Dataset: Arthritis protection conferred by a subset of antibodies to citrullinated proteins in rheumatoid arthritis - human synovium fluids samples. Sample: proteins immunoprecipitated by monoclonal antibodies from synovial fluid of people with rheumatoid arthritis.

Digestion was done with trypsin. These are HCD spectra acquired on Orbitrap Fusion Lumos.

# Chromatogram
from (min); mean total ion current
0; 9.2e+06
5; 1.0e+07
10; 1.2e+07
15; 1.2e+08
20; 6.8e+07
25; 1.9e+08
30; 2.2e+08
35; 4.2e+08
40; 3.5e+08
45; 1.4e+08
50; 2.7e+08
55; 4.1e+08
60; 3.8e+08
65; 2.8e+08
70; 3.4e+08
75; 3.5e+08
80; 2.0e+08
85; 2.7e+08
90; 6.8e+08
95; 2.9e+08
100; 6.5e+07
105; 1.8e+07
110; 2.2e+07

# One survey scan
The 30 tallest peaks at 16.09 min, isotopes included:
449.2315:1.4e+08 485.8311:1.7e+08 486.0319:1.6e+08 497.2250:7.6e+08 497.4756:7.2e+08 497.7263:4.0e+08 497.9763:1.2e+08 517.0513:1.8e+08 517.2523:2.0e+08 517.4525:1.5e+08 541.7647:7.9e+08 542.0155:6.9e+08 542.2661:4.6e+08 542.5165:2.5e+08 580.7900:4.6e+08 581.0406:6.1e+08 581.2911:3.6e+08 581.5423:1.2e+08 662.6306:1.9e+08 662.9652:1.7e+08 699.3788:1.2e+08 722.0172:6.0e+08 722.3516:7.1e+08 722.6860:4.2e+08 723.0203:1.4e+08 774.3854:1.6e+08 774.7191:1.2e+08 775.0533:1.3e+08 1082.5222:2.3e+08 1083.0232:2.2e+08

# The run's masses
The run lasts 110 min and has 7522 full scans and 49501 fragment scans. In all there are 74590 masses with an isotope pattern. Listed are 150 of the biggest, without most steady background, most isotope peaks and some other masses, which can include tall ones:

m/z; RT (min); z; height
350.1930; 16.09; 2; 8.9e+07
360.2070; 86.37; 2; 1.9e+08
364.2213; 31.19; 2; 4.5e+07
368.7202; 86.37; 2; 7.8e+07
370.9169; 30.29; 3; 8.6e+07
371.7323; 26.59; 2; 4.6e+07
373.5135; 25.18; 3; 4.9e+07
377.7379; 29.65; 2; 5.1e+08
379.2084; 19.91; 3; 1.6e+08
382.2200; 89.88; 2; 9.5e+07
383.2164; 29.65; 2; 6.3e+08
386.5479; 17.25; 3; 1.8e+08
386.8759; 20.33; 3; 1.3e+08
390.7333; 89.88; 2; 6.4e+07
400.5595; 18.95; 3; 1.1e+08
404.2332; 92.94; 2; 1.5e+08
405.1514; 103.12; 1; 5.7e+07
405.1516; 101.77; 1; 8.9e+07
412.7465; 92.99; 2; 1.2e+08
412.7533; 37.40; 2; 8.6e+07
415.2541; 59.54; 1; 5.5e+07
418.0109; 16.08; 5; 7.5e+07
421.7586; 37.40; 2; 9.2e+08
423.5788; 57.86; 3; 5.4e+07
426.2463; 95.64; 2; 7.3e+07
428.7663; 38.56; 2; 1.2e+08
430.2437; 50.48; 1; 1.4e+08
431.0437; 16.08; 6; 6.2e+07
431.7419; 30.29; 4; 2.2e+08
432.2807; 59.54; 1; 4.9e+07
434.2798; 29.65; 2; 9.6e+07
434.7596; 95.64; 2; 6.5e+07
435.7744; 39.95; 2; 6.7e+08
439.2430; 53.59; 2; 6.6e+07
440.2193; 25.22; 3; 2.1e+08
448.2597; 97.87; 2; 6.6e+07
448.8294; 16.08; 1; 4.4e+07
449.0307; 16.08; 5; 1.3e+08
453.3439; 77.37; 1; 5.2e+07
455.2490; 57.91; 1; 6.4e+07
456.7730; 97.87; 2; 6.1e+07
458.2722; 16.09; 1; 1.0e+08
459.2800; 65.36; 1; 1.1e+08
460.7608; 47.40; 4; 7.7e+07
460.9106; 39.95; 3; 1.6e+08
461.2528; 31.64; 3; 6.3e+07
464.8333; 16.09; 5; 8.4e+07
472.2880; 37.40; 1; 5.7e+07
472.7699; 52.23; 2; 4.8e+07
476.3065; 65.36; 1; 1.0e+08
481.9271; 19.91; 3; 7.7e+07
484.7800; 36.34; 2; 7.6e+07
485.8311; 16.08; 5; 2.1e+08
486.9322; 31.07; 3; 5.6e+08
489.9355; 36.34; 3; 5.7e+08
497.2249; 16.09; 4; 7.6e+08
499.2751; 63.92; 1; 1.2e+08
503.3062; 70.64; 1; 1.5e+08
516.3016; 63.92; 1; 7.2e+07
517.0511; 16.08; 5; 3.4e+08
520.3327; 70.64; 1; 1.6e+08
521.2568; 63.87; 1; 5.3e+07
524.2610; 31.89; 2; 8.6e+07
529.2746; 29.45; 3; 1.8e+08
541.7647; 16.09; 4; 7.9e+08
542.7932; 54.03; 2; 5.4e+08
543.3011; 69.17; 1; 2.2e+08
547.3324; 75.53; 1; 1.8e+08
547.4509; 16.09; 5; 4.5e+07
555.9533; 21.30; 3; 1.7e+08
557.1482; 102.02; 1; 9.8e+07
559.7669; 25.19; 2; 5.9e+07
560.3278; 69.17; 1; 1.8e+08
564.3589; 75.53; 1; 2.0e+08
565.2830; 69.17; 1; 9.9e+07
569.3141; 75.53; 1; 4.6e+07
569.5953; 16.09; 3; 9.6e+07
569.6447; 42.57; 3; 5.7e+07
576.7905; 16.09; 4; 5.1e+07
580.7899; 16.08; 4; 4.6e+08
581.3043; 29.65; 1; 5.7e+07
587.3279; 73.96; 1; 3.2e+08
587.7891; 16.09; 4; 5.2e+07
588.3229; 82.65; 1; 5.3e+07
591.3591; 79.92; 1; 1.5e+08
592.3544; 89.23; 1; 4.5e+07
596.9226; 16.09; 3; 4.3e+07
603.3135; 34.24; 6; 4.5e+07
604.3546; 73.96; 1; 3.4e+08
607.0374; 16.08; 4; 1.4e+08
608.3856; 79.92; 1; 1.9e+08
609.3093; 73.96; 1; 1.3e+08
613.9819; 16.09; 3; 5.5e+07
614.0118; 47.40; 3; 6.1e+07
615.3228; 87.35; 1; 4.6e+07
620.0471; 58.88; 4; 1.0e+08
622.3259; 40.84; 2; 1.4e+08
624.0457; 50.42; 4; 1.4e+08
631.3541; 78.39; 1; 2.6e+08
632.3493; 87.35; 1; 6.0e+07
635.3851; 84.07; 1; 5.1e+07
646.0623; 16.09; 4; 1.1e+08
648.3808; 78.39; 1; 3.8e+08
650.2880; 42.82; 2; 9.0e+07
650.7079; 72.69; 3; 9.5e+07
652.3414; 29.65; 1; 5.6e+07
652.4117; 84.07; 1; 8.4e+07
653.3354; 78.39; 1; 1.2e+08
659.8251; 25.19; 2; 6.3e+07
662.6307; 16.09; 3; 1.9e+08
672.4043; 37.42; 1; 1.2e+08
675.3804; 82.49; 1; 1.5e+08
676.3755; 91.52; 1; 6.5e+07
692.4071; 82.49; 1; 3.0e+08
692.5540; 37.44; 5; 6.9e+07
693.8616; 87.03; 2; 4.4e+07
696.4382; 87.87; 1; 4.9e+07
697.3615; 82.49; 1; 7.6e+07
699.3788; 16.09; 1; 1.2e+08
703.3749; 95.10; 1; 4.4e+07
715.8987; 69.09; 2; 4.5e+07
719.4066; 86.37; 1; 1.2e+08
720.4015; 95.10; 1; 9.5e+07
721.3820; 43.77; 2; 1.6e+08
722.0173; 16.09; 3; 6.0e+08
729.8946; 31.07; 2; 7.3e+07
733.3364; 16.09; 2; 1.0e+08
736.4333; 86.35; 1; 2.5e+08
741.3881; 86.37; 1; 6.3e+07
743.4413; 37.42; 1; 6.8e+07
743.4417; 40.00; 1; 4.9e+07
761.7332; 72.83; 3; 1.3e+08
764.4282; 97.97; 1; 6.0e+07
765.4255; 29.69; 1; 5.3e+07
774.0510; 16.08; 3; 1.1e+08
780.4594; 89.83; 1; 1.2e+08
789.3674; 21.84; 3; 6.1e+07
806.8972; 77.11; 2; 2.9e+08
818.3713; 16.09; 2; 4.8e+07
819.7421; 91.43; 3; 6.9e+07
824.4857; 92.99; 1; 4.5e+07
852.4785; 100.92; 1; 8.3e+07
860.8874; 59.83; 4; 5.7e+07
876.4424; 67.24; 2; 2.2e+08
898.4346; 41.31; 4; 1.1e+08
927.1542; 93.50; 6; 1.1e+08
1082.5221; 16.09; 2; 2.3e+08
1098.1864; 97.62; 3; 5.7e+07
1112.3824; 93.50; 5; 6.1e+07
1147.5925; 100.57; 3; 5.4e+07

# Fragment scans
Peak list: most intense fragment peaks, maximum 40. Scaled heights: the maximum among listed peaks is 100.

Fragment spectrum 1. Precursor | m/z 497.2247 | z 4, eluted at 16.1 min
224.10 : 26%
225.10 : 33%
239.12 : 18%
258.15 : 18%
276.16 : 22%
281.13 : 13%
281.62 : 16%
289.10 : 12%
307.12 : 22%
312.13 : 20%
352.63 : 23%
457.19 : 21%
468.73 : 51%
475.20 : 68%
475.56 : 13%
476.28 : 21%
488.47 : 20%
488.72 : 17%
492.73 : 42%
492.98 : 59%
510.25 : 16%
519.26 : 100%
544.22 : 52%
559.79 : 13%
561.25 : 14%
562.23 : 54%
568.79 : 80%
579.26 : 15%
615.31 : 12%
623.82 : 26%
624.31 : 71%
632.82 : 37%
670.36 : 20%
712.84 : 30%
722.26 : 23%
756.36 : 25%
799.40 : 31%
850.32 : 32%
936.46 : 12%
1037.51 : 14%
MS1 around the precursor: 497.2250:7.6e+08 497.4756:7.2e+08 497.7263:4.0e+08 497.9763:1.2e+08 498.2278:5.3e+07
Top candidate: HSSYSC[Carbamidomethyl]QVTHEGHTVEK (near certain)
Peak labels: b2 225.10, int TH 239.12, y2-H2O 258.15, y2 276.16, b5²⁺ 281.62, int C[Carbamidomethyl]Q 289.10, b3 312.13, b6-H2O²⁺ 352.63, b4-H2O 457.19, y8²⁺ 468.73, b4 475.20, y12³⁺ 475.56, y4 476.28, parent-H2O⁴⁺ 492.73, parent-NH3⁴⁺ 492.98, y9-H2O²⁺ 510.25, y9²⁺ 519.26, b5-H2O 544.22, y10-H2O²⁺ 559.79, b5 562.23, y10²⁺ 568.79, y11-H2O²⁺ 623.82, y11-NH3²⁺ 624.31, y11²⁺ 632.82, y6 670.36, y12²⁺ 712.84, b6 722.26, y13²⁺ 756.36, y7 799.40, b7 850.32, y8 936.46, y9 1037.51

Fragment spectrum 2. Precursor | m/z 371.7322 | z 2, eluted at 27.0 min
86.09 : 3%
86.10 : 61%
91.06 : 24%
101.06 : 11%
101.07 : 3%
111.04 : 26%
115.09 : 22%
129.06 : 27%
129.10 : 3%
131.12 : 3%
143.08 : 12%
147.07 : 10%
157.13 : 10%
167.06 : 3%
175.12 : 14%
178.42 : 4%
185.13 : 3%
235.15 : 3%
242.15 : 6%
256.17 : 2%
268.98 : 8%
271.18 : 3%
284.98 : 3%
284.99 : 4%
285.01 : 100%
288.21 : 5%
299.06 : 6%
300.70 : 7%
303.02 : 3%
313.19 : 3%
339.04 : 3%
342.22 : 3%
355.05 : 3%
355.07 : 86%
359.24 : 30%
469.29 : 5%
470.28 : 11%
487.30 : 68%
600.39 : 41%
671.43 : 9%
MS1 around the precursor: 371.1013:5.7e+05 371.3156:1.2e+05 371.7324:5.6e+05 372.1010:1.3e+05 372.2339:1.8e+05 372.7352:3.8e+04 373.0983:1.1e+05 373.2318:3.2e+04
Top candidate: AAIQALR (toss-up); AALQAIR (toss-up)
I/L variants: identical fragment masses.
Source protein: Apolipoprotein B-100 (APOB, P04114) (or a close relative)
Peak labels for the first candidate: L/I immonium 86.10, Q immonium 101.07, a2 115.09, b2 143.08, int AI-CO 157.13, y1 175.12, int AI 185.13, int IQ 242.15, b3 256.17, y2-NH3 271.18, y2 288.21, y5²⁺ 300.70, int AIQ 313.19, y3-NH3 342.22, y3 359.24, y4-H2O 469.29, y4-NH3 470.28, y4 487.30, y5 600.39, y6 671.43

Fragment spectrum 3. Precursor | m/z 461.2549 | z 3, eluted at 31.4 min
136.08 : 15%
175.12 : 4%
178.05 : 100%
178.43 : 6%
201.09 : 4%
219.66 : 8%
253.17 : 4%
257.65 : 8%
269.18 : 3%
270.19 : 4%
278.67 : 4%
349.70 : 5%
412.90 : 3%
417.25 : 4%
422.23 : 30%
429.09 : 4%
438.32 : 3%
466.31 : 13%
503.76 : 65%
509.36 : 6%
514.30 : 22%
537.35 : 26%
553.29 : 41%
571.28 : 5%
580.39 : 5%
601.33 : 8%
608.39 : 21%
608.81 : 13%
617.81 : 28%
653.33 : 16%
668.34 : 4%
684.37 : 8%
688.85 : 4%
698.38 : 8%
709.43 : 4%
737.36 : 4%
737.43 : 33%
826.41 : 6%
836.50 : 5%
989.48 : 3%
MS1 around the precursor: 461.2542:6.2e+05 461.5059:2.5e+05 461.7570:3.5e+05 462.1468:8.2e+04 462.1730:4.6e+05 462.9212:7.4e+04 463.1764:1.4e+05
Top candidate: VNNKDLPSPIER (very likely)
Peak labels: y1 175.12, y4²⁺ 257.65, y6²⁺ 349.70, y3 417.25, y4 514.30, b5 571.28, y5 601.33, b6 684.37, y6 698.38

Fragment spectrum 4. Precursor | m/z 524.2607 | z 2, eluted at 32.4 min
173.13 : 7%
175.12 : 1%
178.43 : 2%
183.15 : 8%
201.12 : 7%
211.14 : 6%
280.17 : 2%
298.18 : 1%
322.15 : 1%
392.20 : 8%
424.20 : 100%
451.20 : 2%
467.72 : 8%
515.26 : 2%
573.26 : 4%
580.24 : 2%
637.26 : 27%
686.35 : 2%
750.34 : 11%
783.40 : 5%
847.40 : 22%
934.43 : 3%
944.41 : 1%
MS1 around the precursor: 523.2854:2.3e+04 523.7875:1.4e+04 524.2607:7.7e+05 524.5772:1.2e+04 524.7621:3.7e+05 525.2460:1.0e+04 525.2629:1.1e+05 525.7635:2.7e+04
Top candidate: LSPLGEEM[Oxidation]R (near certain)
Source protein: Apolipoprotein A-I (APOA1, P02647)
Peak labels: a2 173.13, y1 175.12, int PL-CO 183.15, b2 201.12, int PL 211.14, b3-H2O 280.17, b3 298.18, y2 322.15, y7-CH4SO²⁺ 392.20, y7²⁺ 424.20, y3 451.20, y8²⁺ 467.72, parent-H2O²⁺ 515.26, y5-CH4SO 573.26, y4 580.24, y5 637.26, y6-CH4SO 686.35, y6 750.34, y7-CH4SO 783.40, y7 847.40, y8 934.43

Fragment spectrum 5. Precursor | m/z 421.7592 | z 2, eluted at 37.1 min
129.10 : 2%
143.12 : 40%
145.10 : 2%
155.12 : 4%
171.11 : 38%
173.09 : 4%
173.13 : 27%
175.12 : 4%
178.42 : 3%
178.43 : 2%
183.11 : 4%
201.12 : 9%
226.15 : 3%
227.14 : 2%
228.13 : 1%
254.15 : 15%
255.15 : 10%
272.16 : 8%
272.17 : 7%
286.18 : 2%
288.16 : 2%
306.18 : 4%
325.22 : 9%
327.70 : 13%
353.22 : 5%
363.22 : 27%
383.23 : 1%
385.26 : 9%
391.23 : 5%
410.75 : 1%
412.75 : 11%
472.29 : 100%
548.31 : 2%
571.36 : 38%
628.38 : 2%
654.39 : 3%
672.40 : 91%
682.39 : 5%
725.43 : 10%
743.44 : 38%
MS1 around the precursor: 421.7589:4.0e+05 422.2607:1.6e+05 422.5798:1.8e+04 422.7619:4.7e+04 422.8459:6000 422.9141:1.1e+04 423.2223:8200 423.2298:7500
Top candidate: VATVSLPR (near certain)
Source protein: Trypsin (P00761, Sus scrofa), a common contaminant
Peak labels: a2 143.12, int AT-CO 145.10, b2 171.11, int AT 173.09, int TV-CO 173.13, y1 175.12, int TV-H2O 183.11, int TV 201.12, y4-NH3²⁺ 228.13, b3-H2O 254.15, y2-NH3 255.15, b3 272.16, y2 272.17, y5²⁺ 286.18, int TVS 288.16, y6-H2O²⁺ 327.70, b4-H2O 353.22, y7-H2O²⁺ 363.22, y3 385.26, parent-H2O²⁺ 412.75, y4 472.29, y6-H2O 654.39, y6 672.40, y7-H2O 725.43, y7 743.44

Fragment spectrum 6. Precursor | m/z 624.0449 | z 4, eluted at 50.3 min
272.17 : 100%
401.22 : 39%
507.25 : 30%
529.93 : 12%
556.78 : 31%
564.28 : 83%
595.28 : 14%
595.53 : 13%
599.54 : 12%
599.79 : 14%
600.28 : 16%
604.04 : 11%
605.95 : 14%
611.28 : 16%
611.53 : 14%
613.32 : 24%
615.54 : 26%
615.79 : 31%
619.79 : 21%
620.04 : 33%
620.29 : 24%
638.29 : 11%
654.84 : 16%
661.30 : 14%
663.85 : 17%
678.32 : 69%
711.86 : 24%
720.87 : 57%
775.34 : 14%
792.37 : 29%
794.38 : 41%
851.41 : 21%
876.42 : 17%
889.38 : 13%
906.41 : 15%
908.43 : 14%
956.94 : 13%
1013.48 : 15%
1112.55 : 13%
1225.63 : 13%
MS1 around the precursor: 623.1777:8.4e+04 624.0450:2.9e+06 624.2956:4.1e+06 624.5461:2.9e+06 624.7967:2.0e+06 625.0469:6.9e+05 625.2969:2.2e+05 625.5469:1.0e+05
Top candidate: DQTIRFDHVITNM[Oxidation]NNNYEPR (near certain)
Source protein: Complement C1q subcomponent subunit B (C1QB, P02746)
Peak labels: y2 272.17, y3 401.22, b8²⁺ 507.25, b13³⁺ 529.93, b9²⁺ 556.78, y4 564.28, b15³⁺ 605.95, b10²⁺ 613.32, parent-NH3⁴⁺ 619.79, parent-NH3⁴⁺ M+1 620.04, parent-NH3⁴⁺ M+2 620.29, b11-H2O²⁺ 654.84, y5-NH3 661.30, b11²⁺ 663.85, y5 678.32, b12-H2O²⁺ 711.86, b12²⁺ 720.87, y6-NH3 775.34, y6 792.37, b13²⁺ 794.38, b14²⁺ 851.41, b7 876.42, y7-NH3 889.38, y7 906.41, b15²⁺ 908.43, b16-NH3²⁺ 956.94, b8 1013.48, b9 1112.55, b10 1225.63

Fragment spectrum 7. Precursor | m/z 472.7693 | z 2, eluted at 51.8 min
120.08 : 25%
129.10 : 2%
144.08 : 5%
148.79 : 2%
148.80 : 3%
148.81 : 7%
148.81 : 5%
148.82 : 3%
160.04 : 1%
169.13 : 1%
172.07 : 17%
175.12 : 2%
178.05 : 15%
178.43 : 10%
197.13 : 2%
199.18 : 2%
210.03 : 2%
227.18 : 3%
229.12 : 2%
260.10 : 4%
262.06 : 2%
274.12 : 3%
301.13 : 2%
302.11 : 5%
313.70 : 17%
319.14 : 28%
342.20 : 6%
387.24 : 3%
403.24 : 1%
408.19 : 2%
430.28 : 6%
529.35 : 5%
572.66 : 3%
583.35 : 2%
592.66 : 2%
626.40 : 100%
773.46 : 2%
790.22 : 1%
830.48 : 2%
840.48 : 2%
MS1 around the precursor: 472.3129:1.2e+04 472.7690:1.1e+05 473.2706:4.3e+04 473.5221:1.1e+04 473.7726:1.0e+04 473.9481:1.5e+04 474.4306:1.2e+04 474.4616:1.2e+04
Top candidate: NGFPVALAR (near certain)
Source protein: Myeloperoxidase (MPO, P05164)
Peak labels: F immonium 120.08, a2 144.08, int PV-CO 169.13, b2 172.07, y1 175.12, int PV 197.13, b3-H2O 301.13, b3-NH3 302.11, y6²⁺ 313.70, b3 319.14, y7²⁺ 387.24, y4 430.28, y5 529.35, y6 626.40, y7 773.46, y8 830.48

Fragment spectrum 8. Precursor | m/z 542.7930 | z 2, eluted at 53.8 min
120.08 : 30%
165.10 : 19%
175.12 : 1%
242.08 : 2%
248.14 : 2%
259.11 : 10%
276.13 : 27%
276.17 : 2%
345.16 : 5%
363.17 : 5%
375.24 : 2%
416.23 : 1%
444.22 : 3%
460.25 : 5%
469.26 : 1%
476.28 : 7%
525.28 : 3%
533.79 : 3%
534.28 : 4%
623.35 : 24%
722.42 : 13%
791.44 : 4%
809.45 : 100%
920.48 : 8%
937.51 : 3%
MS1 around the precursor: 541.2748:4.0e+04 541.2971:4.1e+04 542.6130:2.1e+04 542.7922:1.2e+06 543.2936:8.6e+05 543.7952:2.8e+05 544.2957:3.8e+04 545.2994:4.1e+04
Top candidate: FQSVFTVTR (near certain)
Source protein: Complement C1q subcomponent subunit C (C1QC, P02747)
Peak labels: F immonium 120.08, y1 175.12, a2 248.14, b2-NH3 259.11, b2 276.13, y2 276.17, b3-H2O 345.16, b3 363.17, y3 375.24, b4-H2O 444.22, y8-H2O²⁺ 460.25, y8²⁺ 469.26, y4 476.28, parent-H2O²⁺ 533.79, parent-NH3²⁺ 534.28, y5 623.35, y6 722.42, y7-H2O 791.44, y7 809.45, y8-NH3 920.48, y8 937.51

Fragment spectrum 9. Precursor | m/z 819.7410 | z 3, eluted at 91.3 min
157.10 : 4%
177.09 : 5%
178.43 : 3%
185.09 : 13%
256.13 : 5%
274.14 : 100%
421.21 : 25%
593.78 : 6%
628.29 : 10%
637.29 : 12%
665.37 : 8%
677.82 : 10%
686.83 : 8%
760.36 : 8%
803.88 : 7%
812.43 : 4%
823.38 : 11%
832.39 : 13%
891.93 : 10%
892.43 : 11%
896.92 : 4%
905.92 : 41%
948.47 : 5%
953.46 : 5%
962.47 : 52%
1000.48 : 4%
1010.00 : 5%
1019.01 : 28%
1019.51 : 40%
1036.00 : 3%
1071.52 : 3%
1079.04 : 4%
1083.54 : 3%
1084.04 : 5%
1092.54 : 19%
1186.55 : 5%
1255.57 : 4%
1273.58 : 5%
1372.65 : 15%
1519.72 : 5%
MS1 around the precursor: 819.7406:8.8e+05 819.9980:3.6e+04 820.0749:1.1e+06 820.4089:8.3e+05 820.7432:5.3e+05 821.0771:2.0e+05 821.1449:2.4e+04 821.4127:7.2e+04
Top candidate: KGHIYQGSEADSVFSGFLIFPSA (near certain)
Source protein: Complement C1q subcomponent subunit A (C1QA, P02745)
Peak labels: int PS-CO 157.10, y2 177.09, int PS 185.09, y3-H2O 256.13, y3 274.14, y4 421.21, b11²⁺ 593.78, b12-H2O²⁺ 628.29, b12²⁺ 637.29, b13-H2O²⁺ 677.82, b13²⁺ 686.83, b14²⁺ 760.36, b15²⁺ 803.88, b16-H2O²⁺ 823.38, b16²⁺ 832.39, b17-H2O²⁺ 896.92, b17²⁺ 905.92, b18-H2O²⁺ 953.46, b18²⁺ 962.47, b9 1000.48, b19-H2O²⁺ 1010.00, b19²⁺ 1019.01, b19²⁺ M+1 1019.51, b10 1071.52, b20-H2O²⁺ 1083.54, b20-NH3²⁺ 1084.04, b20²⁺ 1092.54, b11 1186.55, b12-H2O 1255.57, b12 1273.58, b13 1372.65, b14 1519.72

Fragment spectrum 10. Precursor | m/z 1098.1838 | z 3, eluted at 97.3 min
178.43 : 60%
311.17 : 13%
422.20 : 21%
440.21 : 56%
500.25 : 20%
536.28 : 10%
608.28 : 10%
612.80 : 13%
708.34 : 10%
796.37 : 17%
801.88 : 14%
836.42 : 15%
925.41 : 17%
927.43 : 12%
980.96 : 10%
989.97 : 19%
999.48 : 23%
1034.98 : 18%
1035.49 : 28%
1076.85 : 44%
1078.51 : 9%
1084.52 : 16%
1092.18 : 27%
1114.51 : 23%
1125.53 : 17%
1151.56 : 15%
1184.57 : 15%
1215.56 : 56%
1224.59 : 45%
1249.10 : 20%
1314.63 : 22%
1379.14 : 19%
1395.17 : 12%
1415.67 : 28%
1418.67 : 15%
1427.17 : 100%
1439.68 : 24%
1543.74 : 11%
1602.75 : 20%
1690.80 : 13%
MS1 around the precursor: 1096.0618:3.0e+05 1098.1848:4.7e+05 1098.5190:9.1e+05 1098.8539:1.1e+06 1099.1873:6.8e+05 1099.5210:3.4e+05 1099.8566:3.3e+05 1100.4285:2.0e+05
Top candidate: [Gln->pyro-Glu]-QAKEPC[Carbamidomethyl]VESLVSQYFQTVTDYGKDLM[Oxidation]EK (near certain)
Source protein: Apolipoprotein A-II (APOA2, P02652)
Peak labels: b3 311.17, b4-H2O 422.20, b4 440.21, y8²⁺ 500.25, y4 536.28, y10²⁺ 608.28, b11²⁺ 612.80, y12²⁺ 708.34, b7 796.37, b14²⁺ 801.88, y7 836.42, b8 925.41, y15²⁺ 927.43, b17-H2O²⁺ 980.96, b17²⁺ 989.97, y8 999.48, y17²⁺ 1034.98, y17²⁺ M+1 1035.49, parent-CH4SO³⁺ 1076.85, y18²⁺ 1084.52, parent-H2O³⁺ 1092.18, y9 1114.51, b10 1125.53, y10-CH4SO 1151.56, y20²⁺ 1184.57, y10 1215.56, b11 1224.59, y21²⁺ 1249.10, y11 1314.63, b24²⁺ 1379.14, y24-CH4SO²⁺ 1395.17, y12 1415.67, y24-NH3²⁺ 1418.67, y24²⁺ 1427.17, b13 1439.68, y13 1543.74, b14 1602.75, y14 1690.80

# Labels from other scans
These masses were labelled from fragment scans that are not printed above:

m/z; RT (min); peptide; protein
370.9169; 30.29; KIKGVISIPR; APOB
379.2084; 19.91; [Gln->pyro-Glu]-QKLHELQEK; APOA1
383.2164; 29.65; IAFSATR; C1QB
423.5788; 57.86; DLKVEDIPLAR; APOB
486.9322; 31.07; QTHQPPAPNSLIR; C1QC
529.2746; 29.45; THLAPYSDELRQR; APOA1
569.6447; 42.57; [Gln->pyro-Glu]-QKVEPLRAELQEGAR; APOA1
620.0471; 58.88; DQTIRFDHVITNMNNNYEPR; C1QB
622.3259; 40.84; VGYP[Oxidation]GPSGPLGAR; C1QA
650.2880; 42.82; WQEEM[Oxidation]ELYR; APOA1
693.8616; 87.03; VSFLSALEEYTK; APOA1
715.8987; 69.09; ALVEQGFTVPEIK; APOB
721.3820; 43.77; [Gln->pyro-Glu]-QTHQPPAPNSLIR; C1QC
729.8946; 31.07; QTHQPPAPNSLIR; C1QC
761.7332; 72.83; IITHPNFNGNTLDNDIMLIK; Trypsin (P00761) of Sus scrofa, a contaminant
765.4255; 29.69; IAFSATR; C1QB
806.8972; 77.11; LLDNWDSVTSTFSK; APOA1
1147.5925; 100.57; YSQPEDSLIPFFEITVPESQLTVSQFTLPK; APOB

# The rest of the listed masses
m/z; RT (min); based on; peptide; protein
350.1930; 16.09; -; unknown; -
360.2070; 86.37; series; probably an ethoxylated polymer, in a series 44.026 Da apart in neutral mass; -
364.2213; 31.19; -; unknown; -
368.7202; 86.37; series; probably an ethoxylated polymer, in a series 44.026 Da apart in neutral mass; -
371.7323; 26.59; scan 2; AAIQALR (I or L uncertain); APOB (or a close relative)
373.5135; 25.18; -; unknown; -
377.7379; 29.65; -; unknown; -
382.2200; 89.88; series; probably an ethoxylated polymer, in a series 44.026 Da apart in neutral mass; -
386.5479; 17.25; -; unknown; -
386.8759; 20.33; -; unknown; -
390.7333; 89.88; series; probably an ethoxylated polymer, in a series 44.026 Da apart in neutral mass; -
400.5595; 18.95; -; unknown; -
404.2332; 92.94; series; probably an ethoxylated polymer, in a series 44.026 Da apart in neutral mass; -
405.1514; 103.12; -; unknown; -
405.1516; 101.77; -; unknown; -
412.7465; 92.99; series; probably an ethoxylated polymer, in a series 44.026 Da apart in neutral mass; -
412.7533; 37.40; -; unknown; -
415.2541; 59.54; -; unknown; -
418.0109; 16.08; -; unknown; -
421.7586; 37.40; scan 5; VATVSLPR; Trypsin (P00761) of Sus scrofa, a contaminant
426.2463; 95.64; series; probably an ethoxylated polymer, in a series 44.026 Da apart in neutral mass; -
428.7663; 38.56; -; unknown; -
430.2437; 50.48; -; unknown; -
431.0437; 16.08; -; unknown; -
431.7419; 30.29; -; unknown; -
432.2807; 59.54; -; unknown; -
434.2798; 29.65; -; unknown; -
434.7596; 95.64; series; probably an ethoxylated polymer, in a series 44.026 Da apart in neutral mass; -
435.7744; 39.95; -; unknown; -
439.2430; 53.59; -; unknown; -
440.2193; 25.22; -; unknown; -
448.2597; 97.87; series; probably an ethoxylated polymer, in a series 44.026 Da apart in neutral mass; -
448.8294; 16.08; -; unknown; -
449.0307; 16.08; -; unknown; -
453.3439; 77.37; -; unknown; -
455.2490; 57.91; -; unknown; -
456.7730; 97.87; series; probably an ethoxylated polymer, in a series 44.026 Da apart in neutral mass; -
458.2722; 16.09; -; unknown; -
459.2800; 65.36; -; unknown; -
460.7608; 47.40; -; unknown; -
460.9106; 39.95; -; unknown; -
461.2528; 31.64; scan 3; VNNKDLPSPIER; -
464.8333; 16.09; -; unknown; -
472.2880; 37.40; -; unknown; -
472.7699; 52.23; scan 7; NGFPVALAR; MPO
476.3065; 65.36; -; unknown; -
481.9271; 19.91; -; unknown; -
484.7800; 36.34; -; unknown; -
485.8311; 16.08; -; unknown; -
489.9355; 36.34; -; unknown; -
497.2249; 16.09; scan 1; HSSYSC[Carbamidomethyl]QVTHEGHTVEK; -
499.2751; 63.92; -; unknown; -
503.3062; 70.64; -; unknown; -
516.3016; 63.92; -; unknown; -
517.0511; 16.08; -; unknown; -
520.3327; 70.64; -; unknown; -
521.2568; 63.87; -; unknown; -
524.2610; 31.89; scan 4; LSPLGEEM[Oxidation]R; APOA1
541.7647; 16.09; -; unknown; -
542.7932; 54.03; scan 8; FQSVFTVTR; C1QC
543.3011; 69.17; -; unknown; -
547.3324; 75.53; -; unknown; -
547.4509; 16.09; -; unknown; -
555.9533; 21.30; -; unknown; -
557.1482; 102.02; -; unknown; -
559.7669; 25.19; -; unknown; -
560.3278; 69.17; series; probably an ethoxylated polymer, in a series 44.026 Da apart in neutral mass; -
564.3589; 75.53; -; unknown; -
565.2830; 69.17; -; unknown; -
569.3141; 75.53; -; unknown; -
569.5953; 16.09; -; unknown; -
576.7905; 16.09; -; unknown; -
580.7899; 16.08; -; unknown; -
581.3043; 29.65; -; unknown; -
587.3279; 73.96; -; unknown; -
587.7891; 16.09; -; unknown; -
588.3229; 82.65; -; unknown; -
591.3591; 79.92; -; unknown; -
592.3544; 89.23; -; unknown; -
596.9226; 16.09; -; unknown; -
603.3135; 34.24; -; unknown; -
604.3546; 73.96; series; probably an ethoxylated polymer, in a series 44.026 Da apart in neutral mass; -
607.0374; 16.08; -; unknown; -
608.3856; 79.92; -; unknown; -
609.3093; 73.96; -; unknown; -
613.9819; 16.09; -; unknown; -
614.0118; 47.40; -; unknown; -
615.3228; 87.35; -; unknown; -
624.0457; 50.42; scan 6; DQTIRFDHVITNM[Oxidation]NNNYEPR; C1QB
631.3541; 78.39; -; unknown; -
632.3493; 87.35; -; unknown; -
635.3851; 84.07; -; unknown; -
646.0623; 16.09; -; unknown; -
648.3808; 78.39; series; probably an ethoxylated polymer, in a series 44.026 Da apart in neutral mass; -
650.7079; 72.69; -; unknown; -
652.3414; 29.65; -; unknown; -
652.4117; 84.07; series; probably an ethoxylated polymer, in a series 44.026 Da apart in neutral mass; -
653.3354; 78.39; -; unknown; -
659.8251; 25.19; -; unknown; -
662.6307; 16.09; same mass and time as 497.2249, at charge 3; HSSYSC[Carbamidomethyl]QVTHEGHTVEK; -
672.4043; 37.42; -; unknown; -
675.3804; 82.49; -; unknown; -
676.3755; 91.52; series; probably an ethoxylated polymer, in a series 44.026 Da apart in neutral mass; -
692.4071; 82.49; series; probably an ethoxylated polymer, in a series 44.026 Da apart in neutral mass; -
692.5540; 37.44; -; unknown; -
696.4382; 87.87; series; probably an ethoxylated polymer, in a series 44.026 Da apart in neutral mass; -
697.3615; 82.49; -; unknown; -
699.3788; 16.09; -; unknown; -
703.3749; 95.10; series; probably an ethoxylated polymer, in a series 44.026 Da apart in neutral mass; -
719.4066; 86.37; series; probably an ethoxylated polymer, in a series 44.026 Da apart in neutral mass; -
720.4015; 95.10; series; probably an ethoxylated polymer, in a series 44.026 Da apart in neutral mass; -
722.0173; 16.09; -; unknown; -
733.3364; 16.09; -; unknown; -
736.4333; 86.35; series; probably an ethoxylated polymer, in a series 44.026 Da apart in neutral mass; -
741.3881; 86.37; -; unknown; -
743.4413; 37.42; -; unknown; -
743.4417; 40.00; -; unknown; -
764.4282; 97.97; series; probably an ethoxylated polymer, in a series 44.026 Da apart in neutral mass; -
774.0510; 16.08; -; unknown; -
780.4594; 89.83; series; probably an ethoxylated polymer, in a series 44.026 Da apart in neutral mass; -
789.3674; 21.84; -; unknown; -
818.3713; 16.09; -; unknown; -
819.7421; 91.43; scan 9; KGHIYQGSEADSVFSGFLIFPSA; C1QA
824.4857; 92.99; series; probably an ethoxylated polymer, in a series 44.026 Da apart in neutral mass; -
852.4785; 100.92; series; probably an ethoxylated polymer, in a series 44.026 Da apart in neutral mass; -
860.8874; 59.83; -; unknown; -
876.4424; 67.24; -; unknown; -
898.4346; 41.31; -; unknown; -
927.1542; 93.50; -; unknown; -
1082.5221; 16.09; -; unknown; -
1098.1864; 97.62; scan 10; [Gln->pyro-Glu]-QAKEPC[Carbamidomethyl]VESLVSQYFQTVTDYGKDLM[Oxidation]EK; APOA2
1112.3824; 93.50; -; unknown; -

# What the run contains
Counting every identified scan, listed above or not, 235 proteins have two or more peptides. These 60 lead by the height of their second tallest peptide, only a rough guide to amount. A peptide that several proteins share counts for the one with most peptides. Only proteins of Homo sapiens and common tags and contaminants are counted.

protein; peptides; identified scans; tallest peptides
Trypsin (P00761, Sus scrofa), a common contaminant; 26; 88; 9.2e+08 5.5e+08 2.6e+08
Complement C1q subcomponent subunit C (C1QC, P02747); 26; 78; 5.6e+08 5.4e+08 3.3e+07
Apolipoprotein A-I (APOA1, P02647); 124; 357; 2.9e+08 1.8e+08 1.6e+08
Complement C1q subcomponent subunit B (C1QB, P02746); 31; 100; 6.3e+08 1.4e+08 1.3e+08
Complement C1q subcomponent subunit A (C1QA, P02745); 21; 46; 1.4e+08 6.9e+07 2.7e+07
Apolipoprotein A-II (APOA2, P02652); 32; 62; 8.7e+07 5.7e+07 2.9e+07
Apolipoprotein B-100 (APOB, P04114); 645; 1093; 8.6e+07 5.4e+07 5.4e+07
Histone H2B type 1-D (H2BC5, P58876) (or a close relative); 17; 41; 1.7e+08 4.1e+07 2.4e+07
Apolipoprotein(a) (LPA, P08519); 42; 49; 3.6e+07 3.3e+07 1.2e+07
Alpha-1-antitrypsin (SERPINA1, P01009); 45; 68; 3.6e+07 2.9e+07 1.4e+07
Apolipoprotein E (APOE, P02649); 49; 62; 3.0e+07 2.6e+07 1.8e+07
Immunoglobulin heavy constant mu (IGHM, P01871); 50; 99; 4.0e+07 2.2e+07 2.2e+07
Fibrinogen beta chain (FGB, P02675); 75; 156; 2.9e+07 1.7e+07 1.3e+07
Histone H2A type 2-A (H2AC18, Q6FI13) (or a close relative); 18; 23; 2.4e+07 1.7e+07 8.9e+06
Apolipoprotein L1 (APOL1, O14791); 29; 35; 1.9e+07 1.4e+07 1.0e+07
Immunoglobulin gamma-1 heavy chain (P0DOX5); 38; 61; 1.7e+07 1.3e+07 7.7e+06
Complement C1s subcomponent (C1S, P09871); 51; 71; 1.4e+07 1.1e+07 2.7e+06
Haptoglobin-related protein (HPR, P00739); 42; 66; 1.7e+07 1.1e+07 8.8e+06
Immunoglobulin kappa light chain (P0DOX7) (or a close relative); 20; 40; 1.2e+07 1.1e+07 9.8e+06
Immunoglobulin heavy constant alpha 1 (IGHA1, P01876); 22; 36; 2.5e+07 1.1e+07 8.8e+06
Serum amyloid A-4 protein (SAA4, P35542); 13; 22; 1.1e+07 1.0e+07 4.7e+06
Fibrinogen alpha chain (FGA, P02671); 55; 95; 1.3e+07 9.4e+06 8.6e+06
Fibrinogen gamma chain (FGG, P02679); 47; 82; 8.9e+06 8.6e+06 8.5e+06
Immunoglobulin J chain (JCHAIN, P01591); 20; 31; 9.5e+06 8.4e+06 6.0e+06
Bactericidal permeability-increasing protein (BPI, P17213); 31; 39; 7.7e+06 7.7e+06 7.2e+06
Streptavidin (P22629, Streptomyces avidinii), a common contaminant; 12; 34; 1.0e+07 7.7e+06 4.8e+06
Apolipoprotein A-IV (APOA4, P06727); 61; 62; 8.3e+06 6.9e+06 5.6e+06
Albumin (ALB, P02768); 77; 109; 1.8e+07 6.3e+06 6.3e+06
Vitronectin (VTN, P04004); 30; 45; 8.9e+06 6.0e+06 3.6e+06
Serum paraoxonase/arylesterase 1 (PON1, P27169); 19; 20; 6.2e+06 6.0e+06 2.1e+06
Complement C3 (C3, P01024); 67; 93; 9.1e+06 5.8e+06 5.7e+06
Inter-alpha-trypsin inhibitor heavy chain H2 (ITIH2, P19823); 50; 66; 7.3e+06 5.7e+06 5.0e+06
Factor VII-activating protease (HABP2, Q14520); 30; 32; 1.4e+07 5.6e+06 3.1e+06
Clusterin (CLU, P10909); 38; 54; 1.3e+07 5.5e+06 3.8e+06
Complement C1r subcomponent (C1R, P00736); 56; 82; 1.2e+07 5.4e+06 5.0e+06
Lactotransferrin (LTF, P02788); 74; 90; 6.8e+06 4.7e+06 4.6e+06
Actin, cytoplasmic 1 (ACTB, P60709); 39; 59; 9.2e+06 4.7e+06 4.0e+06
Immunoglobulin heavy constant gamma 3 (IGHG3, P01860); 14; 16; 9.7e+06 4.5e+06 2.3e+06
Serum amyloid A-1 protein (SAA1, P0DJI8); 6; 6; 5.6e+06 3.7e+06 6.0e+05
Alpha-2-macroglobulin (A2M, P01023); 59; 69; 3.9e+06 2.8e+06 2.4e+06
C-reactive protein (CRP, P02741); 4; 8; 3.1e+06 2.5e+06 1.3e+06
Complement C4-B (C4B, P0C0L5); 22; 29; 5.3e+06 2.3e+06 2.0e+06
Immunoglobulin lambda constant 2 (IGLC2, P0DOY2) (or a close relative); 15; 24; 3.2e+07 2.3e+06 1.6e+06
Ficolin-2 (FCN2, Q15485); 11; 14; 6.1e+06 2.3e+06 6.8e+05
Apolipoprotein M (APOM, O95445); 16; 19; 5.5e+06 2.2e+06 1.0e+06
Haptoglobin (HP, P00738); 15; 28; 2.4e+06 2.1e+06 1.1e+06
Apolipoprotein C-III (APOC3, P02656); 4; 5; 3.3e+06 1.9e+06 2.2e+05
Filamin-A (FLNA, P21333); 74; 78; 2.2e+06 1.8e+06 1.5e+06
Serotransferrin (TF, P02787); 39; 48; 2.7e+06 1.8e+06 1.5e+06
Proteoglycan 4 (PRG4, Q92954); 23; 24; 2.7e+06 1.8e+06 1.6e+06
Apolipoprotein D (APOD, P05090); 12; 14; 3.6e+06 1.8e+06 8.4e+05
Immunoglobulin kappa variable 3-20 (IGKV3-20, P01619); 5; 5; 1.0e+07 1.8e+06 1.6e+06
Complement component C9 (C9, P02748); 12; 12; 1.8e+06 1.7e+06 6.7e+05
Transthyretin (TTR, P02766); 13; 14; 2.3e+06 1.6e+06 1.1e+06
Vitamin D-binding protein (GC, P02774); 22; 27; 1.6e+06 1.5e+06 8.9e+05
Glyceraldehyde-3-phosphate dehydrogenase (GAPDH, P04406); 19; 26; 2.5e+06 1.4e+06 5.3e+05
Complement C4-A (C4A, P0C0L4); 4; 4; 3.3e+06 1.4e+06 6.9e+05
Azurocidin (AZU1, P20160); 17; 22; 1.9e+06 1.3e+06 1.0e+06
Immunoglobulin kappa variable 4-1 (IGKV4-1, P06312); 3; 6; 7.3e+06 1.3e+06 1.2e+05
Pyruvate kinase PKM (PKM, P14618); 25; 26; 1.5e+06 1.2e+06 9.7e+05